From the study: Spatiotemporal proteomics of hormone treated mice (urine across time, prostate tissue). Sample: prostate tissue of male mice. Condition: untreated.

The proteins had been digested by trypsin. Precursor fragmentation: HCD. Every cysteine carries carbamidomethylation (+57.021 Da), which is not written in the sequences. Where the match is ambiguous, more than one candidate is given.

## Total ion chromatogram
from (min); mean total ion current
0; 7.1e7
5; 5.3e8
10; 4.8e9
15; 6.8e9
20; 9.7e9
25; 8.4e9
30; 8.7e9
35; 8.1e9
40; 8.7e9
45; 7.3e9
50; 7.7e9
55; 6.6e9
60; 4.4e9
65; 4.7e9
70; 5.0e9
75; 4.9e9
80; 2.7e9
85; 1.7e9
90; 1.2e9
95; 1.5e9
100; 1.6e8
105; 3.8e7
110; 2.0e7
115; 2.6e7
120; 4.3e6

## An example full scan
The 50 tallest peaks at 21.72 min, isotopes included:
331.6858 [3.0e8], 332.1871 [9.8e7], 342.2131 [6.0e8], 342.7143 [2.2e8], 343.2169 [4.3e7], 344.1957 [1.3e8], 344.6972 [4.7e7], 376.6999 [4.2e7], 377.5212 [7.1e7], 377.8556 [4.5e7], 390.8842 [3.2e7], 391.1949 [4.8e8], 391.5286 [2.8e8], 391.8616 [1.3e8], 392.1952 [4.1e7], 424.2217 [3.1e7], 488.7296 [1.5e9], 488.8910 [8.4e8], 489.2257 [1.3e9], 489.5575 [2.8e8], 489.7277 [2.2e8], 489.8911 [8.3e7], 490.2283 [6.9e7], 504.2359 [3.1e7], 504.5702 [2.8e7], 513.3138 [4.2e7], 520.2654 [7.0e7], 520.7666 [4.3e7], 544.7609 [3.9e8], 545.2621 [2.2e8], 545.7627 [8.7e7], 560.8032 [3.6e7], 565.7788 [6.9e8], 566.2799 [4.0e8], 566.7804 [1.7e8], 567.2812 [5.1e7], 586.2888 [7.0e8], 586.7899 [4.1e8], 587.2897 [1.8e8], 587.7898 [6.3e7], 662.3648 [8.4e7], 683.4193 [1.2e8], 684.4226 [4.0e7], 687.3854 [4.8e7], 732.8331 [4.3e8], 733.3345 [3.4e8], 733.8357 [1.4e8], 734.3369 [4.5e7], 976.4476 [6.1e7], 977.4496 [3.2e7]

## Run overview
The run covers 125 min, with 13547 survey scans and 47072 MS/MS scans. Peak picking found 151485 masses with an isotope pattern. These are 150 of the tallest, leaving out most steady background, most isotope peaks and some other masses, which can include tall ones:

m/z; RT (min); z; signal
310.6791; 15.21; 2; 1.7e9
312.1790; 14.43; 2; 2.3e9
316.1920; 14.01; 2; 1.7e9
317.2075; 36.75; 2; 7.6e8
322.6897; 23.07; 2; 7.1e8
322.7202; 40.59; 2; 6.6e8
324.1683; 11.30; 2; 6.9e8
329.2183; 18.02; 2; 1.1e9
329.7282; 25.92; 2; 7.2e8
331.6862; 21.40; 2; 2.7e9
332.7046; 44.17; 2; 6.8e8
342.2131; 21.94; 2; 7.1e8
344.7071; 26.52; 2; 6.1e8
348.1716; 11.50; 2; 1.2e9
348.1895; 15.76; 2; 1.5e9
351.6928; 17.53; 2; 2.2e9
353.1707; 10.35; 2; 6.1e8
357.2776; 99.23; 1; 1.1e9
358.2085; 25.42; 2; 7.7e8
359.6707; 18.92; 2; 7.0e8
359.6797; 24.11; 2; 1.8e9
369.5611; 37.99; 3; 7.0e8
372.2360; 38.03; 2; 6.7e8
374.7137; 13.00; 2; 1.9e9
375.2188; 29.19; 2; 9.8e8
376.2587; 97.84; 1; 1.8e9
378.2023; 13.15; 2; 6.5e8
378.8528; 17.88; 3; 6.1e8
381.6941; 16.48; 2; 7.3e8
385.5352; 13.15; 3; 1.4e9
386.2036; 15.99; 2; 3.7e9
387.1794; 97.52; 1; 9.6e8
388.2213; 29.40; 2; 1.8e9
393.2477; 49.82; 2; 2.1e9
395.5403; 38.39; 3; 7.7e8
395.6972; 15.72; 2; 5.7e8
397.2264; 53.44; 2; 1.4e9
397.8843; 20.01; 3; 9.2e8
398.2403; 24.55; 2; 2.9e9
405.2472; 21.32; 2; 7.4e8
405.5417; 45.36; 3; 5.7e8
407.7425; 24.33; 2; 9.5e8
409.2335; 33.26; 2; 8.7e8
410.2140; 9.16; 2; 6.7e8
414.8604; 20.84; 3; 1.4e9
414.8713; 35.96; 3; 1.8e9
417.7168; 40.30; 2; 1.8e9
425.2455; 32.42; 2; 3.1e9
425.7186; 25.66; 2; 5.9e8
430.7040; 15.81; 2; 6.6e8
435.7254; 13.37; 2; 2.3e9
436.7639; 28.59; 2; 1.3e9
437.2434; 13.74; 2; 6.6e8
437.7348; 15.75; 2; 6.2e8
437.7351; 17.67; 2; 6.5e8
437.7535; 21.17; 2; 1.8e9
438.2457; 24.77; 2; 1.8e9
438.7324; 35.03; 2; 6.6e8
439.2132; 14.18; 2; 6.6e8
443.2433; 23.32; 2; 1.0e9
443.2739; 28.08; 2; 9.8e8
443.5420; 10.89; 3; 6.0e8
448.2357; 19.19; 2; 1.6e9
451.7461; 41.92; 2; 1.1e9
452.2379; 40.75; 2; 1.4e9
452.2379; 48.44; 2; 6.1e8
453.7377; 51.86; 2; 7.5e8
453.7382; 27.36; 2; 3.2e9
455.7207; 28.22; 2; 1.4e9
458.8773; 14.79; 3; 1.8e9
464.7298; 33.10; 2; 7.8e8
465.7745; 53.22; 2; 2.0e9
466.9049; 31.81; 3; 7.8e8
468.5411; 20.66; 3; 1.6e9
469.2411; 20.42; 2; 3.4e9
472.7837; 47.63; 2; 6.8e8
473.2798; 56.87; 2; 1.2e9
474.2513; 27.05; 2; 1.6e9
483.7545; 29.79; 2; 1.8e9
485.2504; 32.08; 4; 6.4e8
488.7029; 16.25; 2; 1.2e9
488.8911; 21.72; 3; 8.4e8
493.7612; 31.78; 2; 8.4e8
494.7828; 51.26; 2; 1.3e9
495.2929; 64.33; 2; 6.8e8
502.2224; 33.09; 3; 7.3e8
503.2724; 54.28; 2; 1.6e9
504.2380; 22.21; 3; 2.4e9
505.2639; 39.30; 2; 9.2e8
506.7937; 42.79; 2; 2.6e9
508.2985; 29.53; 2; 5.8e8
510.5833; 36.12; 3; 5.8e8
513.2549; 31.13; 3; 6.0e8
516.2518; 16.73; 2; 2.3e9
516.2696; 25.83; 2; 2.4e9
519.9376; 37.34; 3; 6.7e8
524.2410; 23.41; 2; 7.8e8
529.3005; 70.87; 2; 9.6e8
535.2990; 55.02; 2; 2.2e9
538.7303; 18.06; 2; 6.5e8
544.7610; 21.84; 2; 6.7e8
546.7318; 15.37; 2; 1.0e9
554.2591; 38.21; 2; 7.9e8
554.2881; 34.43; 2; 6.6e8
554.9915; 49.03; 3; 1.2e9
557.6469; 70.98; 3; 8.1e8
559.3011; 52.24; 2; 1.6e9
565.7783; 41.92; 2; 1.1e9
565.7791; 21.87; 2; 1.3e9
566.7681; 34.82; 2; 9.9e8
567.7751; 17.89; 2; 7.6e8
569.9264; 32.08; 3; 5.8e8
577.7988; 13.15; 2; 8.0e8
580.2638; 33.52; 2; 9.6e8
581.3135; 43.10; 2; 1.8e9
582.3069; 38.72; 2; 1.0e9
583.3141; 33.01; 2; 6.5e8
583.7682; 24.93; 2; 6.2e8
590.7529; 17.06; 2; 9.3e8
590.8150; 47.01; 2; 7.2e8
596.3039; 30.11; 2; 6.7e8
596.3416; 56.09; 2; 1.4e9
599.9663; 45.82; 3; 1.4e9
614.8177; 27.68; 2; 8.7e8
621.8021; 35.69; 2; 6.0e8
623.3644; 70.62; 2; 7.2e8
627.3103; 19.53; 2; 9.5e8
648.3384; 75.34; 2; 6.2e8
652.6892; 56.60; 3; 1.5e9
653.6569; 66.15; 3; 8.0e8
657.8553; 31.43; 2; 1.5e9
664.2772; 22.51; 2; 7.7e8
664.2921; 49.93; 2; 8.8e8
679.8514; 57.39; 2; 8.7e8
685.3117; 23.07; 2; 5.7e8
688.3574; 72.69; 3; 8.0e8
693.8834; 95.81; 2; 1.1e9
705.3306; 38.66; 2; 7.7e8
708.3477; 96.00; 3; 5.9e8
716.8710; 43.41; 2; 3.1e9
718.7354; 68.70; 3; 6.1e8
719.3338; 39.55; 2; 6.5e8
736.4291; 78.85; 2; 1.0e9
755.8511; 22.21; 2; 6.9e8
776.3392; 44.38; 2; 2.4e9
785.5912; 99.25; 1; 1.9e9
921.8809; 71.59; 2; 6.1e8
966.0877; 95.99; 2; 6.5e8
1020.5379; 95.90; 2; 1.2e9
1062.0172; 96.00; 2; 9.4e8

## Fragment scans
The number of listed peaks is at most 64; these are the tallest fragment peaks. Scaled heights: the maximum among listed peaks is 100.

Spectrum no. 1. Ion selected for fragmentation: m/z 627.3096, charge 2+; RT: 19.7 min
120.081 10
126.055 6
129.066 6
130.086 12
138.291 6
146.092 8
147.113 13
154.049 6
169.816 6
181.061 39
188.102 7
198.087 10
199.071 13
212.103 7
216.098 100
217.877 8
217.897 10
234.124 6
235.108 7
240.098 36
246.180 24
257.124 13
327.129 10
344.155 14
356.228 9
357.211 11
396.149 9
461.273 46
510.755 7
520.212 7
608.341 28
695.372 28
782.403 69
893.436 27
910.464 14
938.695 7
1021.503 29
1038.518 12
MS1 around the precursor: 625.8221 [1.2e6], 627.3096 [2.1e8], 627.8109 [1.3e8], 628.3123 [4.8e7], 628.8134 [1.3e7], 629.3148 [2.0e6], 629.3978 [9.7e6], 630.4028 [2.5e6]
Fragment matches: 120.08 is imm. F, 130.09 is y1-NH3, 147.11 is y1, 188.10 is a2, 198.09 is b2-H2O, 199.07 is b2-NH3, 216.10 is b2, 235.11 is internal-SF, 246.18 is y2, 257.12 is internal-QQ, 327.13 is b3-NH3, 344.16 is b3, 356.23 is y3-H2O, 357.21 is y3-NH3, 461.27 is y4, 510.76 is y9-H2O++, 608.34 is y5, 695.37 is y6, 782.40 is y7, 893.44 is y8-NH3, 910.46 is y8, 1021.50 is y9-NH3, 1038.52 is y9
ID: SQQQSSFSQVK, probability 99%

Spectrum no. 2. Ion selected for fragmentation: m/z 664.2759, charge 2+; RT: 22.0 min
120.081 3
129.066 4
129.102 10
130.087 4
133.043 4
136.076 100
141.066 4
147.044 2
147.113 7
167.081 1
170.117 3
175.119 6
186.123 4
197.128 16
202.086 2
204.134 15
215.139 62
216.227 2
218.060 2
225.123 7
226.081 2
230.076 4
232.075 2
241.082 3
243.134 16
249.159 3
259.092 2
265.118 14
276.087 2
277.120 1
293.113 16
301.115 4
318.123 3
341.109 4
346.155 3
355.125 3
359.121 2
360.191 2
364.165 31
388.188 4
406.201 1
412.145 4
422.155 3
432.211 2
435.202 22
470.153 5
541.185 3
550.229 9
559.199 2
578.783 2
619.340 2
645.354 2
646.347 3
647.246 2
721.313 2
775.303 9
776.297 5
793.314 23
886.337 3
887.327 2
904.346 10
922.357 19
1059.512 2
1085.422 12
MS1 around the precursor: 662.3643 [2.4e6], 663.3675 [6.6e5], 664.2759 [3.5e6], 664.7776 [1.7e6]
Fragment matches: 129.10 is y1-H2O, 130.09 is y1-NH3, 133.04 is imm. C(cam), 136.08 is imm. Y, 147.11 is y1, 186.12 is y2-H2O, 204.13 is y2, 215.14 is a2, 218.06 is internal-CG, 225.12 is b2-H2O, 230.08 is internal-ND, 232.08 is internal-AC, 241.08 is internal-EE-H2O, 243.13 is b2, 259.09 is internal-EE, 265.12 is internal-YE-CO, 293.11 is internal-YE, 301.12 is internal-NDA, 341.11 is internal-END-H2O, 346.16 is y3-H2O, 359.12 is internal-END, 364.17 is y3, 388.19 is b3-H2O, 406.20 is b3, 422.16 is internal-YEE, 435.20 is y4, 550.23 is y5, 647.25 is y6-NH3, 775.30 is y7-H2O, 793.31 is y7, 904.35 is y8-H2O, 922.36 is y8, 1085.42 is y9
ID: ELYEENDACGK, probability 99%

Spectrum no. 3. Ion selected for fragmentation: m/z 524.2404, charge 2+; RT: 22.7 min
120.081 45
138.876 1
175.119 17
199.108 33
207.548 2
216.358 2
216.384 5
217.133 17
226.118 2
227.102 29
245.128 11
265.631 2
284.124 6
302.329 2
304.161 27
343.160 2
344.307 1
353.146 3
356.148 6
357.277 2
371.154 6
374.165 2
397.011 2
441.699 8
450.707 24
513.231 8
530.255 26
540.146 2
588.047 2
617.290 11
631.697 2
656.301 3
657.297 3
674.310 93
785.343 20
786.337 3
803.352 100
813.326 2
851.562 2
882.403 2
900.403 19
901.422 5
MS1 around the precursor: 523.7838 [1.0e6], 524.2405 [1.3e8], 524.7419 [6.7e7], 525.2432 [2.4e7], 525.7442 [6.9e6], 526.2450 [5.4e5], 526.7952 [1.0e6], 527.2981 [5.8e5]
Fragment matches: 120.08 is imm. F, 175.12 is y1, 199.11 is internal-PE-CO, 217.13 is a2, 227.10 is internal-PE, 245.13 is b2, 265.63 is y4++, 284.12 is internal-PEG, 304.16 is y2, 356.15 is internal-PEE, 371.15 is internal-PEGS, 374.17 is b3, 441.70 is y8-H2O++, 450.71 is y8++, 513.23 is y4-NH3, 530.26 is y4, 617.29 is y5, 656.30 is y6-H2O, 674.31 is y6, 785.34 is y7-H2O, 786.34 is y7-NH3, 803.35 is y7, 882.40 is y8-H2O, 900.40 is y8
ID: FPEGSPEER, probability 99%

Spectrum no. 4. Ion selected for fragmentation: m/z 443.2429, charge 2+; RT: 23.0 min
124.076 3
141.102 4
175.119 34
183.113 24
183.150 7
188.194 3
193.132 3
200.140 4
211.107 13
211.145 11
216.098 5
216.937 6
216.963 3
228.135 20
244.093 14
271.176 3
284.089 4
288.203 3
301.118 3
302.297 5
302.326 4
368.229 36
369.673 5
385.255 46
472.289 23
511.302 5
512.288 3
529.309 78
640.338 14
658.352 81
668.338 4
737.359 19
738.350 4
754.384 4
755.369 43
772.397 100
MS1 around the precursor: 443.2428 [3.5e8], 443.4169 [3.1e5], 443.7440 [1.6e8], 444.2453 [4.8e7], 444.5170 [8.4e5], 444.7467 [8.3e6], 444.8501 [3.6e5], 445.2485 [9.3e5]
Fragment matches: 175.12 is y1, 183.15 is internal-PL-CO, 200.14 is a2, 211.11 is b2-NH3, 211.15 is internal-PL, 216.10 is internal-NE-CO, 228.14 is b2, 244.09 is internal-NE, 271.18 is y2-NH3, 288.20 is y2, 368.23 is y3-NH3, 385.26 is y3, 472.29 is y4, 511.30 is y5-H2O, 512.29 is y5-NH3, 529.31 is y5, 640.34 is y6-H2O, 658.35 is y6, 754.38 is y7-H2O, 755.37 is y7-NH3, 772.40 is y7
ID: INEGSPLR, probability 99%

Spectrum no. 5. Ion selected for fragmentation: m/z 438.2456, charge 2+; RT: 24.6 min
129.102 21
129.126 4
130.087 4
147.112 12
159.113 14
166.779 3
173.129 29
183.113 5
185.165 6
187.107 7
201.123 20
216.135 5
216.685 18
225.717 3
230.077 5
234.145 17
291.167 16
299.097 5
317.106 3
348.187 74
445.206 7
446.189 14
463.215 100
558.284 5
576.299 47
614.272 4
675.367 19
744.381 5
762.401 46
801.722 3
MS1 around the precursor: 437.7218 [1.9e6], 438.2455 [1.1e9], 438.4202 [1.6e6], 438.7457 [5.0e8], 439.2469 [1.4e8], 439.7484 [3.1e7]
Fragment matches: 129.10 is y1-H2O, 130.09 is y1-NH3, 147.11 is y1, 173.13 is a2, 183.11 is b2-H2O, 187.11 is y2-NH3, 201.12 is b2, 291.17 is y3, 348.19 is y4, 675.37 is y7, 744.38 is y8-H2O, 762.40 is y8
ID: LSEVVGSGK, probability 60% or LSVEVGSGK, probability 40%
These differ by one swap of neighbours.

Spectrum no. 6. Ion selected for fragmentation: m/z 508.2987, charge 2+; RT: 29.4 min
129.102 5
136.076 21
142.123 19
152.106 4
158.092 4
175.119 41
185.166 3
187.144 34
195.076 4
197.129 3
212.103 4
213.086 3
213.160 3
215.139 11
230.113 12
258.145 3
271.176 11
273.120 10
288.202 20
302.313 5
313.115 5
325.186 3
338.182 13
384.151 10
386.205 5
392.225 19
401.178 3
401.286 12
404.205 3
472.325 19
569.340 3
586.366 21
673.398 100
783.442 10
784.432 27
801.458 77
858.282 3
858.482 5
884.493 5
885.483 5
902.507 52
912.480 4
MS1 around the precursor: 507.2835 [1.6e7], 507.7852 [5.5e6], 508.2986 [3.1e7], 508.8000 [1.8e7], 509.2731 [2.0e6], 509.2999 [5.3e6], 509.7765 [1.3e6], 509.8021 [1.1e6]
Fragment matches: 158.09 is y1-NH3, 175.12 is y1, 187.14 is a2, 197.13 is b2-H2O, 212.10 is internal-TQ-H2O, 215.14 is b2, 230.11 is internal-TQ, 271.18 is y2-NH3, 273.12 is internal-SNA, 288.20 is y2, 325.19 is b3-H2O, 386.21 is internal-SNAI, 392.23 is y7-H2O++, 401.18 is internal-QSNA, 401.29 is y3, 472.33 is y4, 569.34 is y5-NH3, 586.37 is y5, 673.40 is y6, 783.44 is y7-H2O, 784.43 is y7-NH3, 801.46 is y7, 884.49 is y8-H2O, 885.48 is y8-NH3, 902.51 is y8
ID: ITQSNAILR, probability 99%

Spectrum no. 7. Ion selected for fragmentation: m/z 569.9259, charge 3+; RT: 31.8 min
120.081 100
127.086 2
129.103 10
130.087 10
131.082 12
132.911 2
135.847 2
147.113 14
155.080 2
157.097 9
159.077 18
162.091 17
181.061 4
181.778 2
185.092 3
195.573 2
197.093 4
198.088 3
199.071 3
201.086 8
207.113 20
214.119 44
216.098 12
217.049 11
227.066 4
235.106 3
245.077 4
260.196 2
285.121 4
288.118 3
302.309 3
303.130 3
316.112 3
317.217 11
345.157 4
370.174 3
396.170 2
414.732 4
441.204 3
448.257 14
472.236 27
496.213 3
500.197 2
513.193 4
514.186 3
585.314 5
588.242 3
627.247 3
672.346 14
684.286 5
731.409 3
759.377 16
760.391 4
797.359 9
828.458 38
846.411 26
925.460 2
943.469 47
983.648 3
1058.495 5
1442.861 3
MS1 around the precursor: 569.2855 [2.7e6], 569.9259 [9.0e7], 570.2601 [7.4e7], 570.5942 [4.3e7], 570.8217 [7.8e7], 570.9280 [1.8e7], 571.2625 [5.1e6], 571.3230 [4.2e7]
Fragment matches: 120.08 is imm. F, 129.10 is y1-H2O, 130.09 is y1-NH3, 131.08 is internal-SA-CO, 147.11 is y1, 157.10 is internal-PS-CO, 159.08 is internal-SA, 185.09 is internal-PS, 198.09 is internal-SQ-H2O, 201.09 is internal-AE, 207.11 is a2, 216.10 is internal-SQ, 227.07 is internal-ED-H2O, 235.11 is b2, 245.08 is internal-ED, 260.20 is y2, 285.12 is internal-SQS-H2O, 288.12 is internal-SAE, 303.13 is internal-SQS, 316.11 is internal-AED, 317.22 is y3, 345.16 is b3-H2O, 448.26 is y4, 472.24 is y9++, 496.21 is internal-PSSSH, 585.31 is y5, 672.35 is y6, 759.38 is y7, 846.41 is y8, 925.46 is y9-H2O, 943.47 is y9, 1058.50 is y10
ID: FSQSAEDPSSSHMGIK, probability 99%

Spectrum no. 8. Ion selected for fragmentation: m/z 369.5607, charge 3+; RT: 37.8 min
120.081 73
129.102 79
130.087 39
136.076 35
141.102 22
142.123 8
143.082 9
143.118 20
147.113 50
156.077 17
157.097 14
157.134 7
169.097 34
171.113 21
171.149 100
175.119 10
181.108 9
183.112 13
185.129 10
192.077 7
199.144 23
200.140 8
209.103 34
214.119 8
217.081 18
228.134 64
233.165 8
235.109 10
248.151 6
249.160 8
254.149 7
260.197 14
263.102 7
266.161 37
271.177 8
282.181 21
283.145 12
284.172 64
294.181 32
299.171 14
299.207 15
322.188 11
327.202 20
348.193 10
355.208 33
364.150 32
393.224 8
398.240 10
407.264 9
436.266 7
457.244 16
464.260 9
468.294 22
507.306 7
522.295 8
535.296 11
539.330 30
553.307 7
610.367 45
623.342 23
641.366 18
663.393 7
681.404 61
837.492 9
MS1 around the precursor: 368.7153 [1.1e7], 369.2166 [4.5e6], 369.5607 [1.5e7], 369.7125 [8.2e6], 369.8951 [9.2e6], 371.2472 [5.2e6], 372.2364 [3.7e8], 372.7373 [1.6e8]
Fragment matches: 129.10 is y1-H2O, 130.09 is y1-NH3, 147.11 is y1, 171.15 is a2, 199.14 is b2, 214.12 is internal-AAA, 228.13 is internal-VAG, 266.16 is y2-H2O, 284.17 is y2, 299.17 is internal-AGVA, 299.21 is a4, 322.19 is internal-LAH, 327.20 is b4, 355.21 is y3, 393.22 is internal-ALAH, 468.29 is y4, 539.33 is y5, 610.37 is y6, 681.40 is y7, 837.49 is y9
ID: VVAGVAAALAHK, probability 99%

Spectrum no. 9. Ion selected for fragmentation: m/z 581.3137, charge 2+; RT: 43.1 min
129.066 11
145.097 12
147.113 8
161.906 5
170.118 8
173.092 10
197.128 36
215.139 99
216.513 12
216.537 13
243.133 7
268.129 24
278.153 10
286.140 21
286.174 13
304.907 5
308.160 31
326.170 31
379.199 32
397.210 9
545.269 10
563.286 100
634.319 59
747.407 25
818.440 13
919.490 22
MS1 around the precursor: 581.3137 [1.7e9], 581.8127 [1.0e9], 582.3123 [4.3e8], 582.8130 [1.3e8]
Fragment matches: 145.10 is internal-TA-CO, 147.11 is y1, 173.09 is internal-TA, 215.14 is a2, 243.13 is b2, 268.13 is internal-PST-H2O, 278.15 is y2, 286.14 is internal-PST, 286.17 is internal-ITA, 326.17 is b3-H2O, 379.20 is y3, 397.21 is b4-H2O, 545.27 is y5-H2O, 563.29 is y5, 634.32 is y6, 747.41 is y7, 818.44 is y8, 919.49 is y9
ID: EITALAPSTMK, probability 99%

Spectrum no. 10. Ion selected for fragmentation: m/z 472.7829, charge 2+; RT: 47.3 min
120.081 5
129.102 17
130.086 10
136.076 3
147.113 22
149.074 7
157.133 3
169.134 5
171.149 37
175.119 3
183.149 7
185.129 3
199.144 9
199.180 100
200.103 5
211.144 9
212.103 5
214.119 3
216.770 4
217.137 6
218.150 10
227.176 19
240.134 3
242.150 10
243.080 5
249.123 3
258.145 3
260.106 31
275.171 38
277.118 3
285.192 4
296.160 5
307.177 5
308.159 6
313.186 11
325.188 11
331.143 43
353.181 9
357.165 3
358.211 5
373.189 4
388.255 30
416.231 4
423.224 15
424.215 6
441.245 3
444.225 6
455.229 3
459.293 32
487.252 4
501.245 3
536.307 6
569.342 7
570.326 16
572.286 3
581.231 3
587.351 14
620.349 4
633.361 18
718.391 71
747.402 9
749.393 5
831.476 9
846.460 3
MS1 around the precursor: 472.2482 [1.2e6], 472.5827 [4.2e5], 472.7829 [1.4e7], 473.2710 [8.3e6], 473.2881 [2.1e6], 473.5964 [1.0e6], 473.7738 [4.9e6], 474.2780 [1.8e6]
Fragment matches: 129.10 is y1-H2O, 130.09 is y1-NH3, 147.11 is y1, 157.13 is internal-AL-CO, 185.13 is internal-AL, 199.18 is a2, 200.10 is internal-QA, 218.15 is y2, 227.18 is b2, 242.15 is internal-ALG, 258.15 is y3-NH3, 260.11 is internal-MQ, 275.17 is y3, 331.14 is internal-MQA, 373.19 is internal-IMQ, 388.26 is y4, 444.23 is internal-IMQA, 459.29 is y5, 570.33 is y6-NH3, 587.35 is y6, 718.39 is y7, 831.48 is y8
ID: LIMQALGAK, probability 99%
Another precursor seems to contribute: VVNPLFEK [z=2] - 199.14 is b2, 313.19 is b3, 423.22 is y3, 536.31 is y4, 633.36 is y5, 747.40 is y6

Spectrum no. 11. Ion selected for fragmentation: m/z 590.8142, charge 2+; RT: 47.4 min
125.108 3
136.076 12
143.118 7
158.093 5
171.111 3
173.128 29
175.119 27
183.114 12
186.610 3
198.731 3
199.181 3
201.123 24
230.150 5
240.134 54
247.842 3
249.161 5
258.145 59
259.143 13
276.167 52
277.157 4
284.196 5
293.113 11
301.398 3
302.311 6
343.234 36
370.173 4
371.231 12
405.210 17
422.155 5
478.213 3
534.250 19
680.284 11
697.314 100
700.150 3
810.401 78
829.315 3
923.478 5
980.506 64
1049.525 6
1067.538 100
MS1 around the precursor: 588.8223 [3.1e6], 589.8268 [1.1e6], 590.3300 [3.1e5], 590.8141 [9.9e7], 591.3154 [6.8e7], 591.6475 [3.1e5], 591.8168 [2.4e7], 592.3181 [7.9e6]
Fragment matches: 136.08 is imm. Y, 143.12 is internal-GL-CO, 158.09 is y1-NH3, 171.11 is internal-GL, 173.13 is a2, 175.12 is y1, 183.11 is b2-H2O, 201.12 is b2, 230.15 is a3, 240.13 is b3-H2O, 249.16 is internal-IY-CO, 258.15 is b3, 259.14 is y2-NH3, 276.17 is y2, 277.16 is internal-IY, 284.20 is internal-GLI, 293.11 is internal-YE, 343.23 is a4, 371.23 is b4, 405.21 is y3, 422.16 is internal-YEE, 534.25 is y4, 680.28 is y5-NH3, 697.31 is y5, 810.40 is y6, 923.48 is y7, 980.51 is y8, 1049.53 is y9-H2O, 1067.54 is y9
ID: ISGLIYEETR, probability 99%

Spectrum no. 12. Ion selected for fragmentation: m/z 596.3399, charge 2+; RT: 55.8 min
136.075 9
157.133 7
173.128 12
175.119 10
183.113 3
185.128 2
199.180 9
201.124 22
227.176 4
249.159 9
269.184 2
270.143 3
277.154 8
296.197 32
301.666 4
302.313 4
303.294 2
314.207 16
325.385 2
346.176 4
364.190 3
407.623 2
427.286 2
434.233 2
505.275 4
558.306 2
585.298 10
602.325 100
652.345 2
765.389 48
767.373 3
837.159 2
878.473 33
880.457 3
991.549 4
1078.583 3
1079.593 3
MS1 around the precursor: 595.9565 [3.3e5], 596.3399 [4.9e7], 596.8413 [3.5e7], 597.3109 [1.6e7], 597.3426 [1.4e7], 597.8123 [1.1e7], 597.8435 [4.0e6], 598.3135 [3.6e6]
Fragment matches: 136.08 is imm. Y, 173.13 is a2, 175.12 is y1, 183.11 is b2-H2O, 199.18 is internal-IL-CO, 201.12 is b2, 227.18 is internal-IL, 249.16 is internal-LY-CO, 270.14 is internal-PAT, 277.15 is internal-LY, 296.20 is b3-H2O, 301.67 is y6++, 314.21 is b3, 427.29 is b4, 434.23 is y4, 505.28 is y5, 585.30 is y6-NH3, 602.33 is y6, 765.39 is y7, 878.47 is y8, 991.55 is y9, 1078.58 is y10, 1079.59 is y10 iso1
ID: LSILYPATTGR, probability 99%

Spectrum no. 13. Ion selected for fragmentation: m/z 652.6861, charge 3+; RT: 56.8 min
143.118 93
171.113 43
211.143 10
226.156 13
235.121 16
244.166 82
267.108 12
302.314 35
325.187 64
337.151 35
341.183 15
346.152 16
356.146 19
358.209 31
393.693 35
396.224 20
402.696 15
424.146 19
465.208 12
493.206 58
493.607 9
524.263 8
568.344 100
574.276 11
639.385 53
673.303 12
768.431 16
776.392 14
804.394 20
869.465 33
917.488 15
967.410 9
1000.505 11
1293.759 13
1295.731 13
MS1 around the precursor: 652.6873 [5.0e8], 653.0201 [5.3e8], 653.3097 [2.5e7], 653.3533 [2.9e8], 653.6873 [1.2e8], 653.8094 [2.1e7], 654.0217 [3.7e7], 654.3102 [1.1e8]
Fragment matches: 143.12 is a2, 171.11 is b2, 211.14 is internal-PL, 226.16 is y2-H2O, 235.12 is internal-HP, 244.17 is y2, 267.11 is internal-EH, 325.19 is internal-PLN, 341.18 is y3-NH3, 356.15 is internal-PEE, 358.21 is y3, 396.22 is internal-APLN, 465.21 is internal-EHPT, 493.21 is internal-PEEH, 568.34 is y5, 639.39 is y6, 768.43 is y7, 869.47 is y8, 1293.76 is y12
ID: VAPEEHPTLLTEAPLNPK, probability 90%

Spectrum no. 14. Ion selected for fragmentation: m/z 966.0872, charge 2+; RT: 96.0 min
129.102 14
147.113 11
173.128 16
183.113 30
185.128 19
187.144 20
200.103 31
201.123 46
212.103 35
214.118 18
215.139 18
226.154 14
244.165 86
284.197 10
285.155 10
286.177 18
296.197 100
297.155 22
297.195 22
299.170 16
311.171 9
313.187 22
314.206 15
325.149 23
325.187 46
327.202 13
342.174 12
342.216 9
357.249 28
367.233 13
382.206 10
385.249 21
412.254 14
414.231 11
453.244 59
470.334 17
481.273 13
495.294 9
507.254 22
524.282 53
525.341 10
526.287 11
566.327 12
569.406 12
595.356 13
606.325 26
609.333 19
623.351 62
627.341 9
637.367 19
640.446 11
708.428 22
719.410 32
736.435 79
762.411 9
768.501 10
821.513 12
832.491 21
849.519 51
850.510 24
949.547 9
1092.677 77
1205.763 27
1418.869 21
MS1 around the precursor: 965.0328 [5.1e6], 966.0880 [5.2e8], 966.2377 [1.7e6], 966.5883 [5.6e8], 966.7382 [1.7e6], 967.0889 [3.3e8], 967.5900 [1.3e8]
Fragment matches: 129.10 is y1-H2O, 147.11 is y1, 173.13 is a2, 183.11 is b2-H2O, 201.12 is b2, 214.12 is internal-GGV, 226.15 is y2-H2O, 244.17 is y2, 284.20 is internal-AVL, 286.18 is internal-TIA, 296.20 is b3-H2O, 299.17 is internal-QAV, 313.19 is internal-IAQ, 314.21 is b3, 325.19 is internal-LPN, 327.20 is internal-GGVL, 357.25 is y3, 367.23 is b4-H2O, 385.25 is b4, 412.25 is internal-IQAV, 453.24 is internal-PNIQ, 470.33 is y4, 495.29 is b5-H2O, 524.28 is internal-PNIQA, 569.41 is y5, 609.33 is b7-H2O, 623.35 is internal-PNIQAV, 627.34 is b7, 640.45 is y6, 768.50 is y7, 1092.68 is y10, 1205.76 is y11, 1418.87 is y14
ID: VTIAQGGVLPNIQAVLLPK, probability 99%

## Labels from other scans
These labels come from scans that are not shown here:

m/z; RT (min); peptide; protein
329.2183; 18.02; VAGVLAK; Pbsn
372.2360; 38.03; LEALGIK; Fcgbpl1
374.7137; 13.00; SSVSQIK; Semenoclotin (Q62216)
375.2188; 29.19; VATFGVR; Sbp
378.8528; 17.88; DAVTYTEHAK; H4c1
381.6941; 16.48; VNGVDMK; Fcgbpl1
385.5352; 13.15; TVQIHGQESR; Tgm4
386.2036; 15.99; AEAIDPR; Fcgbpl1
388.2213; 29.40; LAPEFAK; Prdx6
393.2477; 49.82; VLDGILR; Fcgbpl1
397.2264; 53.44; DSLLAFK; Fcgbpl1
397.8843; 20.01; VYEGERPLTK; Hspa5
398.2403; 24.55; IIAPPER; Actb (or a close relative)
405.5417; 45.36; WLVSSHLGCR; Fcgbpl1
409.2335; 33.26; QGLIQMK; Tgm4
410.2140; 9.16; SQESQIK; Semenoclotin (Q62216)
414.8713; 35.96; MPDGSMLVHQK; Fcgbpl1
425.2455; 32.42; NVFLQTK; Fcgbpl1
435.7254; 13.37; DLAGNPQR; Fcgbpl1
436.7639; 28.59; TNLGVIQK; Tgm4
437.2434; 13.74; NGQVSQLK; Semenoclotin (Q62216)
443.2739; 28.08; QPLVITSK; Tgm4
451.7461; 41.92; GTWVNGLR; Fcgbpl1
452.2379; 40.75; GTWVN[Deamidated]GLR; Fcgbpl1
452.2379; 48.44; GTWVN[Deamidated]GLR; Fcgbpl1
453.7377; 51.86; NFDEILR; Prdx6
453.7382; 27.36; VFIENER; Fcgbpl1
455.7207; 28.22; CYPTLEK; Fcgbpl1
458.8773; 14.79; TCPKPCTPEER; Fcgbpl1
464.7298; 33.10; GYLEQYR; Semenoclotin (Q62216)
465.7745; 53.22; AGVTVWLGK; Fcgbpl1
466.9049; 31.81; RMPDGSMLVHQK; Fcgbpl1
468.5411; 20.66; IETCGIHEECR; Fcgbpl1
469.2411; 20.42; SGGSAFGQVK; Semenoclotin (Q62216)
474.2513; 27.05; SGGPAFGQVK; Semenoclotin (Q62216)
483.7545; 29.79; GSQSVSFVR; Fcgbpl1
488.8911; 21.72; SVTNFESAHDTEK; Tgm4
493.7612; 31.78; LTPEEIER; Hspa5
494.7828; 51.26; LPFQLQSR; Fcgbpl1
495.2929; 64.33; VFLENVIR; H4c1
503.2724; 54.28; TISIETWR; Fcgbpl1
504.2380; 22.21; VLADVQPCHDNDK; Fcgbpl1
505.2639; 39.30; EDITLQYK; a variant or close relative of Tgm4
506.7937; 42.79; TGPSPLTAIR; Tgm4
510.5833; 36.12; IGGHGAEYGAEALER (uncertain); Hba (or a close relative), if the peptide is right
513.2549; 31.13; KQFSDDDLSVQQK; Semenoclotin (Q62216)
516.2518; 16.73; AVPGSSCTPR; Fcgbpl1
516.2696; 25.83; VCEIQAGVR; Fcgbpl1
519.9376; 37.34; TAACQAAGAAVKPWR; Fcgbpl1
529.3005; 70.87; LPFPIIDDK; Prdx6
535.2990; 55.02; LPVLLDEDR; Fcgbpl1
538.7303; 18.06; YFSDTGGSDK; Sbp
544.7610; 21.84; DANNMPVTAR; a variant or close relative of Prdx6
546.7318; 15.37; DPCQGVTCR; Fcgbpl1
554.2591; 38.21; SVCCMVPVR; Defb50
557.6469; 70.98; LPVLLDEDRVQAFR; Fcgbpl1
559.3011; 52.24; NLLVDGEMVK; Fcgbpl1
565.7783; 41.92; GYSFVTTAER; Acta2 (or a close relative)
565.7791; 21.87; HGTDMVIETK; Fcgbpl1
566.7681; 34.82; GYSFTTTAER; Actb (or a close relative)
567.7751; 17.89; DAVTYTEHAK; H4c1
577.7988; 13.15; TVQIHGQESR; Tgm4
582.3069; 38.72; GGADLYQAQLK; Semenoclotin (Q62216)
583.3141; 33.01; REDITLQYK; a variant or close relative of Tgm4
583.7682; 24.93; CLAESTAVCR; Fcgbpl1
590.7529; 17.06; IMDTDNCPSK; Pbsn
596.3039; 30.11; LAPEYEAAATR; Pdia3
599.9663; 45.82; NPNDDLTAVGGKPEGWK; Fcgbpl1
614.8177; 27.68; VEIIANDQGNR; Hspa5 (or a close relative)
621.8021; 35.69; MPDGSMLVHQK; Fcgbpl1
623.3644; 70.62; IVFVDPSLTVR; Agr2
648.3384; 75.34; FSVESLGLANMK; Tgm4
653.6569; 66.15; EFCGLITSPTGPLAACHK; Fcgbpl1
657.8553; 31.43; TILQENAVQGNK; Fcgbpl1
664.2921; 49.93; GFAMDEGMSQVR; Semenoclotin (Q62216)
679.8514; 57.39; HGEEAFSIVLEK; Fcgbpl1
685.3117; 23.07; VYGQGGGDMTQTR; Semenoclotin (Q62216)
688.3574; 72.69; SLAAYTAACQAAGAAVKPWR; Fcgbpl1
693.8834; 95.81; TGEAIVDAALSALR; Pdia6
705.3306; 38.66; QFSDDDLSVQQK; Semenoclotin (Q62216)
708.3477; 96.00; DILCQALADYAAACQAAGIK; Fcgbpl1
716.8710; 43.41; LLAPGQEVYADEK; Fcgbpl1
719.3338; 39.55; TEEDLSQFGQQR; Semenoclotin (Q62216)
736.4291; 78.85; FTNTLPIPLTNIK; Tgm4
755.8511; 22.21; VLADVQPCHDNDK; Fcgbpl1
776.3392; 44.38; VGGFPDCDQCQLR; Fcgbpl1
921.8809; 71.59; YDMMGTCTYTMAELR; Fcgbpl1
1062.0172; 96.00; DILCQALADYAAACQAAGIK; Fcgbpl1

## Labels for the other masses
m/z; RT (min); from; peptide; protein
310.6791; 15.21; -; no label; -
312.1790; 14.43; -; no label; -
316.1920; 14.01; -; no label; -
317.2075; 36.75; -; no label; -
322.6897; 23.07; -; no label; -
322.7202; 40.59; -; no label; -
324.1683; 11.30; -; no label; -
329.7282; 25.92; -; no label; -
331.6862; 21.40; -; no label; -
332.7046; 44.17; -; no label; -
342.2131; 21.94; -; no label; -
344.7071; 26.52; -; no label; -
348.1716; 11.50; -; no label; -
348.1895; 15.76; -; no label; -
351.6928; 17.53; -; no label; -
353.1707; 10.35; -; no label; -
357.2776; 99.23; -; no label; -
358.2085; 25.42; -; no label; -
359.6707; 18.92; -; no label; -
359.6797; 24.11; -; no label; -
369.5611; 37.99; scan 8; VVAGVAAALAHK; Hbb-bs
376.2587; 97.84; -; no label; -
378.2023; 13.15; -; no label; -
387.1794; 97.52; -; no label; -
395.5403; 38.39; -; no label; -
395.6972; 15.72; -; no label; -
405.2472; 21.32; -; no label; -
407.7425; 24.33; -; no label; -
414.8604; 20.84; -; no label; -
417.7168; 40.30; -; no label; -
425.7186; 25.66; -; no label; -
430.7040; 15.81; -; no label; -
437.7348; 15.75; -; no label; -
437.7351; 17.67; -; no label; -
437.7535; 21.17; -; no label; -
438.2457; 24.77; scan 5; LSEVVGSGK (uncertain); Dbt, if the peptide is right
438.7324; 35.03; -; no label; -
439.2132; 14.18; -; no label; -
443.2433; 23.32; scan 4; INEGSPLR; Pbsn
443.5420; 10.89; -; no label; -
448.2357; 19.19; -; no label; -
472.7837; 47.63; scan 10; LIMQALGAK; Ren1 (or a close relative)
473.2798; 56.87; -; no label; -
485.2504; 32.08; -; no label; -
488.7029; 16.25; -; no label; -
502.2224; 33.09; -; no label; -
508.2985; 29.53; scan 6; ITQSNAILR; Gstm1 (or a close relative)
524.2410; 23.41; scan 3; FPEGSPEER; Tgm4
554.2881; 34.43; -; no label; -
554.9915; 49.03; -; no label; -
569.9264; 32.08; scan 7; FSQSAEDPSSSHMGIK; Svs5
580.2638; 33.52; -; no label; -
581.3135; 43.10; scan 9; EITALAPSTMK; Actb (or a close relative)
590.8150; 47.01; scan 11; ISGLIYEETR; H4c1
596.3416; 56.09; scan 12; LSILYPATTGR; Prdx6
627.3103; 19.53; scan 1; SQQQSSFSQVK; Semenoclotin (Q62216)
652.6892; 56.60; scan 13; VAPEEHPTLLTEAPLNPK; Acta2 (or a close relative)
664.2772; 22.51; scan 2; ELYEENDACGK; Fcgbpl1
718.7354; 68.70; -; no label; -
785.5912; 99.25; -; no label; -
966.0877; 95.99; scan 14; VTIAQGGVLPNIQAVLLPK; H2ax (or a close relative)
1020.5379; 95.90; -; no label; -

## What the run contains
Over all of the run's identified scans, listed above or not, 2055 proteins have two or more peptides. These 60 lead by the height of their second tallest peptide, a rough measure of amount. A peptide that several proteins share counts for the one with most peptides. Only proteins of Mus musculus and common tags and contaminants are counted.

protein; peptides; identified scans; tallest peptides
Mucin-2 (Fcgbpl1, E9PVG8); 315; 1641; 3.7e9 3.2e9 3.1e9
Semenoclotin (Q62216); 40; 183; 3.4e9 1.9e9 1.6e9
Actin, cytoplasmic 1 (Actb, P60710); 40; 161; 2.9e9 1.8e9 1.5e9
Protein-glutamine gamma-glutamyltransferase 4 (Tgm4, Q8BZH1); 86; 426; 2.6e9 1.4e9 1.3e9
Peroxiredoxin-6 (Prdx6, O08709); 30; 122; 1.8e9 1.4e9 9.6e8
Actin, aortic smooth muscle (Acta2, P62737); 18; 125; 1.5e9 1.1e9 3.3e8
Probasin (Pbsn, O08976); 14; 40; 1.1e9 1.0e9 9.3e8
Endoplasmic reticulum chaperone BiP (Hspa5, P20029); 50; 190; 9.2e8 8.7e8 8.4e8
Histone H4 (H4c1, P62806); 9; 41; 1.1e9 7.6e8 7.2e8
Histone H2B type 1-C/E/G (H2bc4, Q6ZWY9) (or a close relative); 12; 32; 8.9e8 6.9e8 4.4e8
Prostatic spermine-binding protein (Sbp, P15501); 10; 64; 9.8e8 6.5e8 3.5e8
Histone H2AX (H2ax, P27661); 7; 17; 1.4e9 6.5e8 7.6e6
Beta-globin (Hbb-bs, A8DUK4); 14; 66; 7.0e8 5.7e8 4.9e8
Protein disulfide-isomerase A6 (Pdia6, Q922R8); 27; 76; 1.1e9 5.2e8 4.4e8
Transgelin (Tagln, P37804); 23; 55; 6.5e8 5.2e8 3.3e8
Renin-1 (Ren1, P06281); 19; 34; 6.8e8 5.2e8 1.6e8
Protein disulfide-isomerase A3 (Pdia3, P27773); 46; 117; 6.7e8 5.1e8 4.1e8
Seminal vesicle secretory protein 5 (Svs5, P30933); 7; 21; 5.8e8 5.1e8 1.7e7
Calreticulin (Calr, P14211); 35; 86; 5.6e8 4.8e8 4.5e8
Histone H3.1 (H3c1, P68433) (or a close relative); 6; 16; 1.1e9 4.6e8 2.9e8
Endoplasmin (Hsp90b1, P08113); 42; 127; 5.0e8 4.5e8 4.2e8
Tropomyosin beta chain (Tpm2, P58774); 38; 75; 5.1e8 4.4e8 4.2e8
Hemoglobin subunit alpha (Hba, P01942); 8; 25; 5.8e8 4.0e8 4.0e8
Myosin-11 (Myh11, O08638); 133; 249; 5.1e8 3.9e8 3.2e8
Calponin-1 (Cnn1, Q08091); 15; 33; 4.2e8 3.3e8 2.3e8
Albumin (Alb, P07724); 44; 85; 3.7e8 3.2e8 2.5e8
Protein disulfide-isomerase (P4hb, P09103); 39; 110; 3.9e8 3.0e8 2.8e8
Aldo-keto reductase family 1 member B1 (Akr1b1, P45376); 18; 35; 3.1e8 3.0e8 2.8e8
Seminal vesicle secretory protein 4 (Svs4, P18419); 6; 11; 4.0e8 2.9e8 3.9e7
Protein disulfide-isomerase A4 (Pdia4, P08003); 41; 83; 2.9e8 2.7e8 2.6e8
Tropomyosin alpha-1 chain (Tpm1, P58771); 16; 25; 3.8e8 2.6e8 2.6e8
Histone H1.3 (H1-3, P43277) (or a close relative); 10; 16; 3.2e8 2.6e8 1.7e8
Protein S100-A6 (S100a6, P14069); 3; 5; 4.1e8 2.6e8 5.0e7
Anterior gradient protein 2 homolog (Agr2, O88312); 7; 14; 7.2e8 2.4e8 3.4e7
Keratin, type II cytoskeletal 8 (Krt8, P11679); 35; 61; 3.0e8 2.2e8 2.1e8
Glyceraldehyde-3-phosphate dehydrogenase (Gapdh, P16858); 21; 46; 2.8e8 2.2e8 2.2e8
Elongation factor 1-alpha 1 (Eef1a1, P10126); 22; 36; 6.4e8 2.2e8 2.1e8
TRPM8 channel-associated factor 3 (Tcaf3, Q6QR59); 43; 71; 2.7e8 2.1e8 1.8e8
Peroxiredoxin-1 (Prdx1, P35700); 15; 22; 2.2e8 2.1e8 1.2e8
Beta-2-microglobulin (B2m, P01887); 6; 12; 2.6e8 2.1e8 1.7e8
Vimentin (Vim, P20152); 35; 47; 2.4e8 2.0e8 1.6e8
Fructose-bisphosphate aldolase A (Aldoa, P05064); 25; 47; 3.2e8 1.9e8 1.6e8
Complement C1r-B subcomponent (C1rb, Q8CFG9); 26; 40; 2.1e8 1.9e8 1.4e8
Peptidyl-prolyl cis-trans isomerase B (Ppib, P24369); 15; 34; 2.8e8 1.9e8 1.6e8
ADP/ATP translocase 1 (Slc25a4, P48962); 18; 27; 2.1e8 1.9e8 1.2e8
Tropomyosin 1, alpha (Tpm1, F8WID5); 7; 12; 1.8e8 1.8e8 1.5e8
Tubulin alpha-1B chain (Tuba1b, P05213) (or a close relative); 21; 43; 1.7e8 1.7e8 1.0e8
L-lactate dehydrogenase A chain (Ldha, P06151); 12; 20; 2.2e8 1.7e8 1.6e8
Isoform 2 of Tropomyosin beta chain (Tpm2, P58774-2); 4; 7; 1.8e8 1.7e8 1.0e8
Desmin (Des, P31001); 27; 46; 1.7e8 1.6e8 1.0e8
Thioredoxin (Txn, P10639); 6; 9; 2.1e8 1.6e8 1.9e7
Heat shock protein HSP 90-beta (Hsp90ab1, P11499); 35; 58; 1.5e8 1.5e8 1.4e8
Keratin, type I cytoskeletal 19 (Krt19, P19001); 37; 56; 2.1e8 1.5e8 1.3e8
Creatine kinase M-type (Ckm, P07310); 17; 36; 1.9e8 1.5e8 1.0e8
Myosin light polypeptide 6 (Myl6, Q60605); 9; 15; 3.8e8 1.5e8 5.8e7
ATP synthase F(1) complex subunit alpha, mitochondrial (Atp5f1a, Q03265); 29; 48; 1.5e8 1.4e8 1.4e8
Aldo-keto reductase family 1 member B7 (Akr1b7, P21300); 23; 29; 1.9e8 1.4e8 1.3e8
Malate dehydrogenase, cytoplasmic (Mdh1, P14152); 12; 17; 2.5e8 1.4e8 7.6e7
Destrin (Dstn, Q9R0P5); 14; 24; 3.1e8 1.3e8 9.5e7
Hypoxia up-regulated protein 1 (Hyou1, Q9JKR6); 46; 83; 1.4e8 1.2e8 1.1e8